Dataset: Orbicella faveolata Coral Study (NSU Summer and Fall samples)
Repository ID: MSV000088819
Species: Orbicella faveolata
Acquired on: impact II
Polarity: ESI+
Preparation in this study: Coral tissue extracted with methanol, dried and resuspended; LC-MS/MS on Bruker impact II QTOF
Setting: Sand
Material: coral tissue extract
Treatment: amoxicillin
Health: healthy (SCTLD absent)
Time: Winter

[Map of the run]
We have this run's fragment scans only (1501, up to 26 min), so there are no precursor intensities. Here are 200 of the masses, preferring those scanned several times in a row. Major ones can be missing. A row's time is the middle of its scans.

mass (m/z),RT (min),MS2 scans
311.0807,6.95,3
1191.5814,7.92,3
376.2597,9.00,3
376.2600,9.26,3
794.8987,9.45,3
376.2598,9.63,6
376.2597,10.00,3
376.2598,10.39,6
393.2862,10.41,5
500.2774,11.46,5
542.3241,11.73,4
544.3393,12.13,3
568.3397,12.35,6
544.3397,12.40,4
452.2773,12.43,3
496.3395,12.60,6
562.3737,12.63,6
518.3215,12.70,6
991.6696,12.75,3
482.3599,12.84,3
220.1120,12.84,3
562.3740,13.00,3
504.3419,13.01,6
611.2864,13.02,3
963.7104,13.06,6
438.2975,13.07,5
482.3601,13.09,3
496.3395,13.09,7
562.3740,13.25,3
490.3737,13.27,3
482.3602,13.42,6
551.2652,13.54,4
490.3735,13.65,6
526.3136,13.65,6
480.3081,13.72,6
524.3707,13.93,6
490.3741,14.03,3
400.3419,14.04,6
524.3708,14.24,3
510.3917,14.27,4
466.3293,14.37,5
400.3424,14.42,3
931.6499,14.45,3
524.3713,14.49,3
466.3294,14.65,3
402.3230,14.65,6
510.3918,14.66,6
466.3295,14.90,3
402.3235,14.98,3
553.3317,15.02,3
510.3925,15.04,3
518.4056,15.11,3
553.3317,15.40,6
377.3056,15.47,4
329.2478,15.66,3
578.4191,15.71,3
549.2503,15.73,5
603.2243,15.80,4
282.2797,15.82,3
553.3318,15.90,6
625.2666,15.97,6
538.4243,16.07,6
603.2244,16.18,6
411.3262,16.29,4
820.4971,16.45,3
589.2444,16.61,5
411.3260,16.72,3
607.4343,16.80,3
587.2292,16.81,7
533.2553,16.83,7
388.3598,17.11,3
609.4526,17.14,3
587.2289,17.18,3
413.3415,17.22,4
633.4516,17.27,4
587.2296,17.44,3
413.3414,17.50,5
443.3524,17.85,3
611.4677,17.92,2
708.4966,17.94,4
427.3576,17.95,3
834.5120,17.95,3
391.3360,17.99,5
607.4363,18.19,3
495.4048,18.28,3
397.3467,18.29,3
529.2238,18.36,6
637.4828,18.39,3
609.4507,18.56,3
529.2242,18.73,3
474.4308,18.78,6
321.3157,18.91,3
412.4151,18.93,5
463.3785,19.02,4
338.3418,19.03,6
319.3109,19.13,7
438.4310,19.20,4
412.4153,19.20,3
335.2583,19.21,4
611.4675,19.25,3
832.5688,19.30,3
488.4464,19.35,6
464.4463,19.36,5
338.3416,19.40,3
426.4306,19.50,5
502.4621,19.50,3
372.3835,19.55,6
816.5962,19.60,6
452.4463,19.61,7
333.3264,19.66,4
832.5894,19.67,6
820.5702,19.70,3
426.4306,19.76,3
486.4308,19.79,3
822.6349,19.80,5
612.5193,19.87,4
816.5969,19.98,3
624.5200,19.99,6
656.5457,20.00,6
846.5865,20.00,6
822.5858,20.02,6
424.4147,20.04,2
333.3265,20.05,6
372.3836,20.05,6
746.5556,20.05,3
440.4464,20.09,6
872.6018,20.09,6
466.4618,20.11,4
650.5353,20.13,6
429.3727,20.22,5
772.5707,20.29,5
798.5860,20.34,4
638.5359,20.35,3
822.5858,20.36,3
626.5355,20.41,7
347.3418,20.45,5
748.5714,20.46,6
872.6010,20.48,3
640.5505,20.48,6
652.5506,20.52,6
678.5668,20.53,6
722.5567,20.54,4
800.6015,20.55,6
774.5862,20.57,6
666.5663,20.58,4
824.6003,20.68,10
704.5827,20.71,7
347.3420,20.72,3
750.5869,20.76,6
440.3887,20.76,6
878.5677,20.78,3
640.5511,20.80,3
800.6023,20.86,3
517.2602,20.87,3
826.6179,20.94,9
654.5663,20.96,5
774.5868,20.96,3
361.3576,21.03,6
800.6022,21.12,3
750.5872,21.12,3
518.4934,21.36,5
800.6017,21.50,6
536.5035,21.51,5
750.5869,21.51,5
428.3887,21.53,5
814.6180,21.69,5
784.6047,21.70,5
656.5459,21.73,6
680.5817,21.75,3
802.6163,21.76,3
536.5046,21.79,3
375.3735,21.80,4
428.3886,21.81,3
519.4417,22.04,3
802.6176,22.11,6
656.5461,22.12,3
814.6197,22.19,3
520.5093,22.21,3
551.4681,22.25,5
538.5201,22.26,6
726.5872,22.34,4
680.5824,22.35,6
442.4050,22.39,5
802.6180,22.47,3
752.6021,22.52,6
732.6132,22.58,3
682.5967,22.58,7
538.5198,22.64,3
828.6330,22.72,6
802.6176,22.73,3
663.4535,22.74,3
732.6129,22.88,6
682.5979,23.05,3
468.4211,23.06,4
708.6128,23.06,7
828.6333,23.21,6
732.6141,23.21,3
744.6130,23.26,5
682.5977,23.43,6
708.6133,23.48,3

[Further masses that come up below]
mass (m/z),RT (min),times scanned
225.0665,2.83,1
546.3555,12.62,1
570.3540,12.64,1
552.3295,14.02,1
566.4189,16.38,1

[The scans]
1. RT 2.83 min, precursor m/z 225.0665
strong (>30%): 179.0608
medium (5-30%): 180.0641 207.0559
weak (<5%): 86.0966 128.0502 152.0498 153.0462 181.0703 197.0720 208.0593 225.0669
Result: [M+H]+ of phenazine-1-carboxylic acid (C13H8N2O2); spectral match. O=C(O)c1cccc2nc3ccccc3nc12. (Diazanaphthalenes).
Peak assignments:
- m/z 225.0669 C13H9N2O2+ precursor
- m/z 207.0559 C13H7N2O+ (loss of H2O)
- m/z 197.0720 C12H9N2O+ (loss of CO)
- m/z 179.0608 C12H7N2+ (loss of CH2O2)
- m/z 152.0498 C11H6N+ (loss of C2H3NO2)
- m/z 128.0502 C9H6N+ (loss of C4H3NO2)

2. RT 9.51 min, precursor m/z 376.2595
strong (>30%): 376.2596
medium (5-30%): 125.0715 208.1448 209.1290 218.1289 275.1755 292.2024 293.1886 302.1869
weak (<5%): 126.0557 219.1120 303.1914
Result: [M+H]+ of C21H33N3O3, probably CC(C)(C)C(=O)Nc1cc(NC(=O)C(C)(C)C)cc(NC(=O)C(C)(C)C)c1. Estimated probability 0.71. Class: Benzene and substituted derivatives.
Candidates for C21H33N3O3 [M+H]+, with the chance of each:
- 0.71 CC(C)(C)C(=O)Nc1cc(NC(=O)C(C)(C)C)cc(NC(=O)C(C)(C)C)c1
- 0.29 none of these
Peak assignments:
- m/z 376.2596 C21H34N3O3+ precursor
- m/z 302.1869 C17H24N3O2+ (loss of C4H10O)
- m/z 293.1886 C19H23N3+•
- m/z 292.2024 C16H26N3O2+ (loss of C5H8O)
- m/z 275.1755 C16H23N2O2+ (loss of C5H11NO)
- m/z 218.1289 C12H16N3O+ (loss of C9H18O2)
- m/z 209.1290 C11H17N2O2+ (loss of C10H17NO)
- m/z 208.1448 C11H18N3O+ (loss of C10H16O2)
- m/z 126.0557 C6H8NO2+
- m/z 125.0715 C6H9N2O+

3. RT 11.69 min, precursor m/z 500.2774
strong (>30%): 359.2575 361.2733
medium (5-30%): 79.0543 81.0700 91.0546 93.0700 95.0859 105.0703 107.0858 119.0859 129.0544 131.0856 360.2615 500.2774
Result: [M+H]+ of LPE 20:5, C25H42NO7P (rule-based lipid annotation).
Peak assignments:
- m/z 500.2774 C25H43NO7P+ precursor
- m/z 361.2733 C23H37O3+ (loss of C2H6NO4P)
- m/z 359.2575 C23H35O3+ (loss of C2H8NO4P)
- m/z 131.0856 C10H11+
- m/z 129.0544 C6H9O3+
- m/z 119.0859 C9H11+
- m/z 107.0858 C8H11+
- m/z 105.0703 C8H9+
- m/z 95.0859 C7H11+
- m/z 93.0700 C7H9+
- m/z 91.0546 C7H7+
- m/z 81.0700 C6H9+
- m/z 79.0543 C6H7+

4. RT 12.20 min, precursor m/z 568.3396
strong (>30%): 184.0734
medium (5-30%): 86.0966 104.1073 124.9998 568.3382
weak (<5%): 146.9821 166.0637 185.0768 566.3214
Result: Fragments are those of a lysophosphatidylcholine. Mass fits LPC 22:6, C30H50NO7P, as [M+H]+.
Peak assignments:
- m/z 568.3382 C30H51NO7P+ precursor
- m/z 184.0734 C5H15NO4P+
- m/z 124.9998 C2H6O4P+
- m/z 104.1073 C5H14NO+
- m/z 86.0966 C5H12N+

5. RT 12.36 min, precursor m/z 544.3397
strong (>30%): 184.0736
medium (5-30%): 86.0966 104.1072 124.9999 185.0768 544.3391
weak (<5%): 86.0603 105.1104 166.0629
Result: Level 3: LPC 20:4 | C28H50NO7P | [M+H]+.
Peak assignments:
- m/z 544.3391 C28H51NO7P+ precursor
- m/z 184.0736 C5H15NO4P+
- m/z 124.9999 C2H6O4P+
- m/z 104.1072 C5H14NO+
- m/z 86.0966 C5H12N+
- m/z 86.0603 C4H8NO+

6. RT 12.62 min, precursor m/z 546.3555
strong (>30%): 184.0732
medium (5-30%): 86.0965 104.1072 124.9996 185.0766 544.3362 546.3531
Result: LPC 20:3, C28H52NO7P, [M+H]+; lysophosphatidylcholine by its class-specific fragments.
Peak assignments:
- m/z 546.3531 C28H53NO7P+ precursor
- m/z 184.0732 C5H15NO4P+
- m/z 124.9996 C2H6O4P+
- m/z 104.1072 C5H14NO+
- m/z 86.0965 C5H12N+

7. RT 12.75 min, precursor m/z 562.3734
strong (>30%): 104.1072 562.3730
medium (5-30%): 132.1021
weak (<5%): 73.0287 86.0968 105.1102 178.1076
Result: Tentatively LDGCC 22:6, CCC=CCC=CCC=CCC=CCC=CCC=CCCC(=O)OCC(O)COC(OCC[N+](C)(C)C)C(=O)[O-] or a related isomer (C32H51NO7, [M+H]+). Estimated probability 0.66. Class: Glycerolipids.
Peak assignments:
- m/z 562.3730 C32H52NO7+ precursor
- m/z 132.1021 C6H14NO2+
- m/z 104.1072 C5H14NO+

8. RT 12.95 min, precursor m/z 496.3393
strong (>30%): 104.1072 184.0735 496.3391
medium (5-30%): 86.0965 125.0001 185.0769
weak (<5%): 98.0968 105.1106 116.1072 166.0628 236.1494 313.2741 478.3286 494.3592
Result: Level 3: LPC 16:0 | C24H50NO7P | [M+H]+.
Peak assignments:
- m/z 496.3391 C24H51NO7P+ precursor
- m/z 184.0735 C5H15NO4P+
- m/z 166.0628 C5H13NO3P+
- m/z 125.0001 C2H6O4P+
- m/z 104.1072 C5H14NO+
- m/z 86.0965 C5H12N+

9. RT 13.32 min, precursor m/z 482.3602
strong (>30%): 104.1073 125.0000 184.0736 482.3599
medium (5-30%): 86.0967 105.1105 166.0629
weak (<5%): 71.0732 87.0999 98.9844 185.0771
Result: Lipid LPC O-16:0 (C24H52NO6P, [M+H]+), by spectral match. Compound class: ether lysophosphatidylcholine.
Peak assignments:
- m/z 482.3599 C24H53NO6P+ precursor
- m/z 184.0736 C5H15NO4P+
- m/z 166.0629 C5H13NO3P+
- m/z 125.0000 C2H6O4P+
- m/z 104.1073 C5H14NO+
- m/z 98.9844 H4O4P+
- m/z 86.0967 C5H12N+

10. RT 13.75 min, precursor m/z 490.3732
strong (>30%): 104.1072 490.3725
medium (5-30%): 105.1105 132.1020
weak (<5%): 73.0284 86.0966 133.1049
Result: Likely LDGCC 16:0, CCCCCCCCCCCCCCCC(=O)OCC(O)COC(OCC[N+](C)(C)C)C(=O)[O-] or a close isomer (C26H51NO7, [M+H]+). Estimated probability 0.84.
Peak assignments:
- m/z 490.3725 C26H52NO7+ precursor
- m/z 132.1020 C6H14NO2+
- m/z 104.1072 C5H14NO+
- m/z 86.0966 C5H12N+

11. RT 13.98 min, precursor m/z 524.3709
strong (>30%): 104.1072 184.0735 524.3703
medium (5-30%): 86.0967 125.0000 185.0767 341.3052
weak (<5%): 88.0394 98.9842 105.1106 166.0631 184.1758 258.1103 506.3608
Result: Level 3: LPC 18:0 | C26H54NO7P | [M+H]+.
Peak assignments:
- m/z 524.3703 C26H55NO7P+ precursor
- m/z 341.3052 C21H41O3+ (loss of C5H14NO4P)
- m/z 184.0735 C5H15NO4P+
- m/z 166.0631 C5H13NO3P+
- m/z 125.0000 C2H6O4P+
- m/z 104.1072 C5H14NO+
- m/z 86.0967 C5H12N+

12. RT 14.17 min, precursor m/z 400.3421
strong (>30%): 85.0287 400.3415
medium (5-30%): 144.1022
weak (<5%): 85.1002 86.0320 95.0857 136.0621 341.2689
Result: Level 3: CAR 16:0 | C23H45NO4 | [M+H]+.
Peak assignments:
- m/z 400.3415 C23H46NO4+ precursor
- m/z 144.1022 C7H14NO2+
- m/z 85.0287 C4H5O2+

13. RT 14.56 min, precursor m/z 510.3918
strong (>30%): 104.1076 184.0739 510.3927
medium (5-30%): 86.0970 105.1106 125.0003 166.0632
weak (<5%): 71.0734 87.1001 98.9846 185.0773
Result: LPC O-18:0, C26H56NO6P, [M+H]+ (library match). (ether lysophosphatidylcholine).
Peak assignments:
- m/z 510.3927 C26H57NO6P+ precursor
- m/z 184.0739 C5H15NO4P+
- m/z 166.0632 C5H13NO3P+
- m/z 125.0003 C2H6O4P+
- m/z 104.1076 C5H14NO+
- m/z 98.9846 H4O4P+
- m/z 86.0970 C5H12N+

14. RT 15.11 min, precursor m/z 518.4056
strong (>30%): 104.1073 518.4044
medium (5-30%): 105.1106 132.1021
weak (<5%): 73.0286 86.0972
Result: Tentatively LDGCC 18:0, CCCCCCCCCCCCCCCCCC(=O)OCC(O)COC(OCC[N+](C)(C)C)C(=O)[O-] or a related isomer (C28H55NO7, [M+H]+). Estimated probability 0.61.
Peak assignments:
- m/z 518.4044 C28H56NO7+ precursor
- m/z 132.1021 C6H14NO2+
- m/z 104.1073 C5H14NO+
- m/z 86.0972 C5H12N+

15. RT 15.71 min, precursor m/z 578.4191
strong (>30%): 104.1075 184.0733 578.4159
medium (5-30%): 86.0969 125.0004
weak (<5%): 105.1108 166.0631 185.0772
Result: Level 3: LPC 22:1 | C30H60NO7P | [M+H]+.
Peak assignments:
- m/z 578.4159 C30H61NO7P+ precursor
- m/z 184.0733 C5H15NO4P+
- m/z 125.0004 C2H6O4P+
- m/z 104.1075 C5H14NO+
- m/z 86.0969 C5H12N+

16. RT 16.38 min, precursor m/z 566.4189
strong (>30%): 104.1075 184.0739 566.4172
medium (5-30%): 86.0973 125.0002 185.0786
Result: Lipid: LPC 21:0 (C29H60NO7P, [M+H]+).
Peak assignments:
- m/z 566.4172 C29H61NO7P+ precursor
- m/z 184.0739 C5H15NO4P+
- m/z 125.0002 C2H6O4P+
- m/z 104.1075 C5H14NO+
- m/z 86.0973 C5H12N+

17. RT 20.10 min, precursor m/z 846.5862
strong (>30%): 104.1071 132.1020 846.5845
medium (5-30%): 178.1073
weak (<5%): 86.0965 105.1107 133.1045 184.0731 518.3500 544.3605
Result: Lipid DGCC 42:11 (C52H79NO8, [M+H]+), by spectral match. (DGCC betaine lipid).
Peak assignments:
- m/z 846.5845 C52H80NO8+ precursor
- m/z 518.3500 C30H48NO6+
- m/z 178.1073 C7H16NO4+
- m/z 132.1020 C6H14NO2+
- m/z 104.1071 C5H14NO+

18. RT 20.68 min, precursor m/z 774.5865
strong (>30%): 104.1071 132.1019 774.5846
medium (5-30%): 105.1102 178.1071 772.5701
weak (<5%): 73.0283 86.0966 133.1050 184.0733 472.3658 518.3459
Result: Lipid DGCC 36:5 (C46H79NO8, [M+H]+), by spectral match. (DGCC betaine lipid).
Peak assignments:
- m/z 774.5846 C46H80NO8+ precursor
- m/z 472.3658 C26H50NO6+
- m/z 178.1071 C7H16NO4+
- m/z 132.1019 C6H14NO2+
- m/z 104.1071 C5H14NO+

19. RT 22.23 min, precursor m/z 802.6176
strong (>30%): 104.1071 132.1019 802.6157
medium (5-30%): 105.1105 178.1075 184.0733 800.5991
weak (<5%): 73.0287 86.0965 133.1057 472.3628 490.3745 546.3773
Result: Lipid DGCC 16:0_22:5 (C48H83NO8, [M+H]+), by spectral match. Belongs to DGCC betaine lipid.
Peak assignments:
- m/z 802.6157 C48H84NO8+ precursor
- m/z 472.3628 C26H50NO6+
- m/z 178.1075 C7H16NO4+
- m/z 132.1019 C6H14NO2+
- m/z 104.1071 C5H14NO+

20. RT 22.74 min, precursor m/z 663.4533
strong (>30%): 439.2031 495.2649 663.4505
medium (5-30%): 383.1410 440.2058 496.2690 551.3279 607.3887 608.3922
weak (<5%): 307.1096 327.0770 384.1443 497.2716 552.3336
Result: Tris(2,4-di-tert-butylphenyl)phosphate, C42H63O4P, [M+H]+, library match (level 2). SMILES CC(C)(C)c1ccc(OP(=O)(Oc2ccc(C(C)(C)C)cc2C(C)(C)C)Oc2ccc(C(C)(C)C)cc2C(C)(C)C)c(C(C)(C)C)c1. Compound class: Organic acids and derivatives > Organic phosphoric acids and derivatives.
Peak assignments:
- m/z 663.4505 C42H64O4P+ precursor
- m/z 551.3279 C34H48O4P+ (loss of C8H16)
- m/z 495.2649 C30H40O4P+ (loss of C12H24)
- m/z 439.2031 C26H32O4P+
- m/z 383.1410 C22H24O4P+

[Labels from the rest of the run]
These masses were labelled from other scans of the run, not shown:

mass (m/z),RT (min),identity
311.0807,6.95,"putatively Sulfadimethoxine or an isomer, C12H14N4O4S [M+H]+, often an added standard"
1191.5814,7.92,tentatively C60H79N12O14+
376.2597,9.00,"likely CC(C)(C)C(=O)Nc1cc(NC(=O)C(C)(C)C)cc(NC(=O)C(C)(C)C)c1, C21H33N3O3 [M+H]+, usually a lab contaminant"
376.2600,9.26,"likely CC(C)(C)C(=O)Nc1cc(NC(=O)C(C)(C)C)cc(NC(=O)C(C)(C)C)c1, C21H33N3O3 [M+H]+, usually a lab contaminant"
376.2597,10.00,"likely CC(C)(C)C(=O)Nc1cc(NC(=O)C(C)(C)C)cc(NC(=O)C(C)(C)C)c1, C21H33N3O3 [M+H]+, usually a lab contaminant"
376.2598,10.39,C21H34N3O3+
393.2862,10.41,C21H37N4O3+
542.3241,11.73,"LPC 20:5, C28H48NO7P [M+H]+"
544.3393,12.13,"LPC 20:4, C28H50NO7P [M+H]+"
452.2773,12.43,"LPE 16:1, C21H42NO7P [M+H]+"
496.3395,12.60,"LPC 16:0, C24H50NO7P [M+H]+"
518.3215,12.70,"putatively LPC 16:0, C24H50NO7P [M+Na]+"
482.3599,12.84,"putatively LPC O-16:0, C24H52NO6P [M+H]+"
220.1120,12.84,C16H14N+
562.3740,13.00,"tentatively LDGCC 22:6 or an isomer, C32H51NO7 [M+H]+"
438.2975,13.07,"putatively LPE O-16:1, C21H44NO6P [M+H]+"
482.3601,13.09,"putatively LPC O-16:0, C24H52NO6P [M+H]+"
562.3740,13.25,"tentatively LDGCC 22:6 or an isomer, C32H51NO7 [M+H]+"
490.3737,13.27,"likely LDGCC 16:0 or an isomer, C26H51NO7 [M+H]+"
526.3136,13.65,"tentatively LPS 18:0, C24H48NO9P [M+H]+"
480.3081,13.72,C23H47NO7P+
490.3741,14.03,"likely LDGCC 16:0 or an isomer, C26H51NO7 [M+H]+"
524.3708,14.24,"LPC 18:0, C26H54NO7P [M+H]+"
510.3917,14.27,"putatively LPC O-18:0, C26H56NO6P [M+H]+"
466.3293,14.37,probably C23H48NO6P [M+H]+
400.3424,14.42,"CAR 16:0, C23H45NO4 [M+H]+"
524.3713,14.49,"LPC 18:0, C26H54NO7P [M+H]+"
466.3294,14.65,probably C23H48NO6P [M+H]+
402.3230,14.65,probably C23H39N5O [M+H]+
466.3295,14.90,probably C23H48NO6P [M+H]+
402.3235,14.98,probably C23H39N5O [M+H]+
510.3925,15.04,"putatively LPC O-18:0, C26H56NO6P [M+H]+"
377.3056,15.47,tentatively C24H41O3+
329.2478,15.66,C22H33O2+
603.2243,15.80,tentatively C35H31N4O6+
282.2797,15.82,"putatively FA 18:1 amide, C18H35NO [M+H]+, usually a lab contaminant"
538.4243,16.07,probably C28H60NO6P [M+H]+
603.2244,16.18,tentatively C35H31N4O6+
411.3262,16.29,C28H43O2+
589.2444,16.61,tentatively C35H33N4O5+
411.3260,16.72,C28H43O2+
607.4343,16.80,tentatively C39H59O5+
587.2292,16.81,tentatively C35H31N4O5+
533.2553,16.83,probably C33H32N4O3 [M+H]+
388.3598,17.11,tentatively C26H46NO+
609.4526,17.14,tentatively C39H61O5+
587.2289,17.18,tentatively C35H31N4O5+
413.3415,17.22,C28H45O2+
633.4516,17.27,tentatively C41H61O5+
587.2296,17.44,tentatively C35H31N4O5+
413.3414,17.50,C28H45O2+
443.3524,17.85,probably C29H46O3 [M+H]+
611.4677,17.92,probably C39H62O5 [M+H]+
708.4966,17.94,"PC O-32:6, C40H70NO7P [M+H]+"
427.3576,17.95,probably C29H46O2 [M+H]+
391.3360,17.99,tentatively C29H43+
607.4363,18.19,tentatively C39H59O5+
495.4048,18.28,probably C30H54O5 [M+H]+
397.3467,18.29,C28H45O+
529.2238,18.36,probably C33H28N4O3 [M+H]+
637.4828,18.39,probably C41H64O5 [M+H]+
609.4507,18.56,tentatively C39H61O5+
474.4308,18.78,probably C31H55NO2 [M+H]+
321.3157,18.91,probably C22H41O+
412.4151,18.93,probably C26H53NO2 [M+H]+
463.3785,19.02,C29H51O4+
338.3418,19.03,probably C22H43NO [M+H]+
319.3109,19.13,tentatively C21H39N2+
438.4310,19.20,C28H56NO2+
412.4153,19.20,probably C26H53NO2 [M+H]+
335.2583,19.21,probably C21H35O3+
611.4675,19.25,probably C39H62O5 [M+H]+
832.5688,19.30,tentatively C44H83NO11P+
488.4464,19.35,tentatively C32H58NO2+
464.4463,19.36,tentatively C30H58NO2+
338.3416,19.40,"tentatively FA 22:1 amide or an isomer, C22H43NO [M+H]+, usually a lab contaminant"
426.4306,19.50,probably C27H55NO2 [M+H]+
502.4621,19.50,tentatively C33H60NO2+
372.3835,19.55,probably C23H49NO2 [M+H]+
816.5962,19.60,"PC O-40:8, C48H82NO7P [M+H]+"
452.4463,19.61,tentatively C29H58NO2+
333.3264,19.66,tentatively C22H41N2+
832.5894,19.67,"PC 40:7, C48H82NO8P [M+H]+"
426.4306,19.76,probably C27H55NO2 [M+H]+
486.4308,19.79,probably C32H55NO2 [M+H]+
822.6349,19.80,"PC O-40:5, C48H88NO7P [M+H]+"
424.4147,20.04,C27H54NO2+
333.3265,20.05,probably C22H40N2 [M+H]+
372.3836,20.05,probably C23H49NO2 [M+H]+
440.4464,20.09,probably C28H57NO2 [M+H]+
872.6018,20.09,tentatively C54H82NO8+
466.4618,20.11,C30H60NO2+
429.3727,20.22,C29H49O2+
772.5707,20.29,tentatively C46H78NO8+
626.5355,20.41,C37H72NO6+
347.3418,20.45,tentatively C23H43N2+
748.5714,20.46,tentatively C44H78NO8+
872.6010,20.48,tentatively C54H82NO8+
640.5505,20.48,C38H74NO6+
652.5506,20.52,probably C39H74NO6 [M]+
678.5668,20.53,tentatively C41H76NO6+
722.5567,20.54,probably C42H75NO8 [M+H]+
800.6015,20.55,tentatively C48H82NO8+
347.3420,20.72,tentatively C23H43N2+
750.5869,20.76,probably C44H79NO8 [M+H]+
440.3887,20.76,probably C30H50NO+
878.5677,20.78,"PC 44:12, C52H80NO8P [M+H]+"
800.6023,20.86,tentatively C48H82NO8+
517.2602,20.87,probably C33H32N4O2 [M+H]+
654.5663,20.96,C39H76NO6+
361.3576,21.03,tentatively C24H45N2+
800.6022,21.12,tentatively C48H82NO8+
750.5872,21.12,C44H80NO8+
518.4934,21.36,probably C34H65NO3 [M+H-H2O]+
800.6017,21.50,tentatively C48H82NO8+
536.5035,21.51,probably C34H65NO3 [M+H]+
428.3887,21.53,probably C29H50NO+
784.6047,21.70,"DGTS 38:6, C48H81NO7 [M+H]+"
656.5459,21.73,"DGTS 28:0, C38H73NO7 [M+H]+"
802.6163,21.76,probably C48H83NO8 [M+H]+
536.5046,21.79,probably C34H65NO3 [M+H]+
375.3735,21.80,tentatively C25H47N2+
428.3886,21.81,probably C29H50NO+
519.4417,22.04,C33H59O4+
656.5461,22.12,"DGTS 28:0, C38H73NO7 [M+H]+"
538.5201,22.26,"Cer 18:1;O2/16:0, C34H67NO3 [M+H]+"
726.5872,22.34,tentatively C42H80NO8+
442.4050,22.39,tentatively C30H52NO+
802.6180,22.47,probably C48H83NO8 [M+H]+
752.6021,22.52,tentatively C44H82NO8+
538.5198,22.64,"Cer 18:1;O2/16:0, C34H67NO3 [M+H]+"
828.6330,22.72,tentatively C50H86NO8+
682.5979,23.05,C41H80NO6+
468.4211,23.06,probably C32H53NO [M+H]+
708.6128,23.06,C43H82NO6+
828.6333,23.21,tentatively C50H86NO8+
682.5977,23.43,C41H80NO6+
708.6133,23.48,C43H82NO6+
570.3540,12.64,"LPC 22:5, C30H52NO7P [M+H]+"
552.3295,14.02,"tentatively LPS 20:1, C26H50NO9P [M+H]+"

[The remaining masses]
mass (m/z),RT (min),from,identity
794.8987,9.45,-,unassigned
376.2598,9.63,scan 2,"likely CC(C)(C)C(=O)Nc1cc(NC(=O)C(C)(C)C)cc(NC(=O)C(C)(C)C)c1, C21H33N3O3 [M+H]+, usually a lab contaminant"
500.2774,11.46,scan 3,"LPE 20:5, C25H42NO7P [M+H]+"
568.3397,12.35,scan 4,"LPC 22:6, C30H50NO7P [M+H]+"
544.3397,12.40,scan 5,"LPC 20:4, C28H50NO7P [M+H]+"
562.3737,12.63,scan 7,"tentatively LDGCC 22:6 or an isomer, C32H51NO7 [M+H]+"
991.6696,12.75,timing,probably [2M+H]+ of the molecule that gives 518.3215 (putatively LPC 16:0)
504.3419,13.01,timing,probably [M+Na]+ of the molecule that gives 482.3601 (putatively LPC O-16:0)
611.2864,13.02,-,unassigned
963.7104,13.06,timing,probably [2M+H]+ of the molecule that gives 482.3601 (putatively LPC O-16:0)
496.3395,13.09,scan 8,"LPC 16:0, C24H50NO7P [M+H]+"
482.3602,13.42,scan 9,"putatively LPC O-16:0, C24H52NO6P [M+H]+"
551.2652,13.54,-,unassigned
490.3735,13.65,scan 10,"likely LDGCC 16:0 or an isomer, C26H51NO7 [M+H]+"
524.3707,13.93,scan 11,"LPC 18:0, C26H54NO7P [M+H]+"
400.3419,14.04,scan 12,"CAR 16:0, C23H45NO4 [M+H]+"
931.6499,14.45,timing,probably [2M+H]+ of the molecule that gives 466.3293 (C23H48NO6P)
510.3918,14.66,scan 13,"putatively LPC O-18:0, C26H56NO6P [M+H]+"
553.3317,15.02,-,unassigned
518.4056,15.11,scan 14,"tentatively LDGCC 18:0 or an isomer, C28H55NO7 [M+H]+"
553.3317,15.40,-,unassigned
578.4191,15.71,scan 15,"LPC 22:1, C30H60NO7P [M+H]+"
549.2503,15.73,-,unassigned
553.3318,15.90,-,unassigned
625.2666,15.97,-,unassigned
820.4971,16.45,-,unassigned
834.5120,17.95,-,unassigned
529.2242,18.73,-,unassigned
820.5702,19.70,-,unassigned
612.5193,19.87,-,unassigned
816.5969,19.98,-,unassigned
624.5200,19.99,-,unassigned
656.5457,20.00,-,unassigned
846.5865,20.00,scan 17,"putatively DGCC 42:11, C52H79NO8 [M+H]+"
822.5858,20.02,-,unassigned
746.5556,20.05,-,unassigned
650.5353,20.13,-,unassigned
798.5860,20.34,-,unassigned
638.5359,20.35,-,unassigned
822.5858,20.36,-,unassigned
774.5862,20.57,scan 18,"putatively DGCC 36:5, C46H79NO8 [M+H]+"
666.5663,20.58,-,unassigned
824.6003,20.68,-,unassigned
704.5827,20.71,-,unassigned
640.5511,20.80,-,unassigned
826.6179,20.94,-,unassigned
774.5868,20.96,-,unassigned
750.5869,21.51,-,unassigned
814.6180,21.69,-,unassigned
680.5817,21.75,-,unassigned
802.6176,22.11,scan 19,"putatively DGCC 16:0_22:5, C48H83NO8 [M+H]+"
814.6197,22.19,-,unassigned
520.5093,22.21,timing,probably [M+H-H2O]+ of the molecule that gives 538.5201 (Cer 18:1;O2/16:0)
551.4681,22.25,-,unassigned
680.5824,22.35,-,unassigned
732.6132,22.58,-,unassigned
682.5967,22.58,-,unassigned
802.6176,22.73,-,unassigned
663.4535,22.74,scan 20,"putatively Tris(2,4-di-tert-butylphenyl)phosphate, C42H63O4P [M+H]+, usually a lab contaminant"
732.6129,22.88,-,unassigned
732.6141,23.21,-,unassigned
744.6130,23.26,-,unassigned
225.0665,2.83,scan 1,"putatively phenazine-1-carboxylic acid, C13H8N2O2 [M+H]+"
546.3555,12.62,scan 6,"LPC 20:3, C28H52NO7P [M+H]+"
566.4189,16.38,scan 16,"LPC 21:0, C29H60NO7P [M+H]+"

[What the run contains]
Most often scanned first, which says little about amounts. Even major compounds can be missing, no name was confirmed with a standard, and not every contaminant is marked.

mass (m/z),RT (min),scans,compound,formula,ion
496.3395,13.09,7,LPC 16:0,C24H50NO7P,[M+H]+
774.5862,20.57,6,putatively DGCC 36:5,C46H79NO8,[M+H]+
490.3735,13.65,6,likely LDGCC 16:0 or an isomer,C26H51NO7,[M+H]+
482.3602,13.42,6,putatively LPC O-16:0,C24H52NO6P,[M+H]+
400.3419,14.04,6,CAR 16:0,C23H45NO4,[M+H]+
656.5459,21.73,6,DGTS 28:0,C38H73NO7,[M+H]+
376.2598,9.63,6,"likely CC(C)(C)C(=O)Nc1cc(NC(=O)C(C)(C)C)cc(NC(=O)C(C)(C)C)c1, usually a lab contaminant",C21H33N3O3,[M+H]+
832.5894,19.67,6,PC 40:7,C48H82NO8P,[M+H]+
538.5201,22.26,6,Cer 18:1;O2/16:0,C34H67NO3,[M+H]+
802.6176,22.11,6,putatively DGCC 16:0_22:5,C48H83NO8,[M+H]+
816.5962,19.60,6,PC O-40:8,C48H82NO7P,[M+H]+
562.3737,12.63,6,tentatively LDGCC 22:6 or an isomer,C32H51NO7,[M+H]+
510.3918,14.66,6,putatively LPC O-18:0,C26H56NO6P,[M+H]+
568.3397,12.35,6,LPC 22:6,C30H50NO7P,[M+H]+
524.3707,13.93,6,LPC 18:0,C26H54NO7P,[M+H]+
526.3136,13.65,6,tentatively LPS 18:0,C24H48NO9P,[M+H]+
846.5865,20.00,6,putatively DGCC 42:11,C52H79NO8,[M+H]+
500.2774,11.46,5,LPE 20:5,C25H42NO7P,[M+H]+
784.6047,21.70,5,DGTS 38:6,C48H81NO7,[M+H]+
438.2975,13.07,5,putatively LPE O-16:1,C21H44NO6P,[M+H]+
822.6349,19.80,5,PC O-40:5,C48H88NO7P,[M+H]+
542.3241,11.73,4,LPC 20:5,C28H48NO7P,[M+H]+
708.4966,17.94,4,PC O-32:6,C40H70NO7P,[M+H]+
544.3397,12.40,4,LPC 20:4,C28H50NO7P,[M+H]+
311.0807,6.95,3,"putatively Sulfadimethoxine or an isomer, often an added standard",C12H14N4O4S,[M+H]+
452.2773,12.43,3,LPE 16:1,C21H42NO7P,[M+H]+
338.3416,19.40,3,"tentatively FA 22:1 amide or an isomer, usually a lab contaminant",C22H43NO,[M+H]+
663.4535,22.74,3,"putatively Tris(2,4-di-tert-butylphenyl)phosphate, usually a lab contaminant",C42H63O4P,[M+H]+
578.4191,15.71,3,LPC 22:1,C30H60NO7P,[M+H]+
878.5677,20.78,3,PC 44:12,C52H80NO8P,[M+H]+
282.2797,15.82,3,"putatively FA 18:1 amide, usually a lab contaminant",C18H35NO,[M+H]+
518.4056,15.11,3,tentatively LDGCC 18:0 or an isomer,C28H55NO7,[M+H]+
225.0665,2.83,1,putatively phenazine-1-carboxylic acid,C13H8N2O2,[M+H]+
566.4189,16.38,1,LPC 21:0,C29H60NO7P,[M+H]+
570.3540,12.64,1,LPC 22:5,C30H52NO7P,[M+H]+
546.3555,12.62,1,LPC 20:3,C28H52NO7P,[M+H]+
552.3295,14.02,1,tentatively LPS 20:1,C26H50NO9P,[M+H]+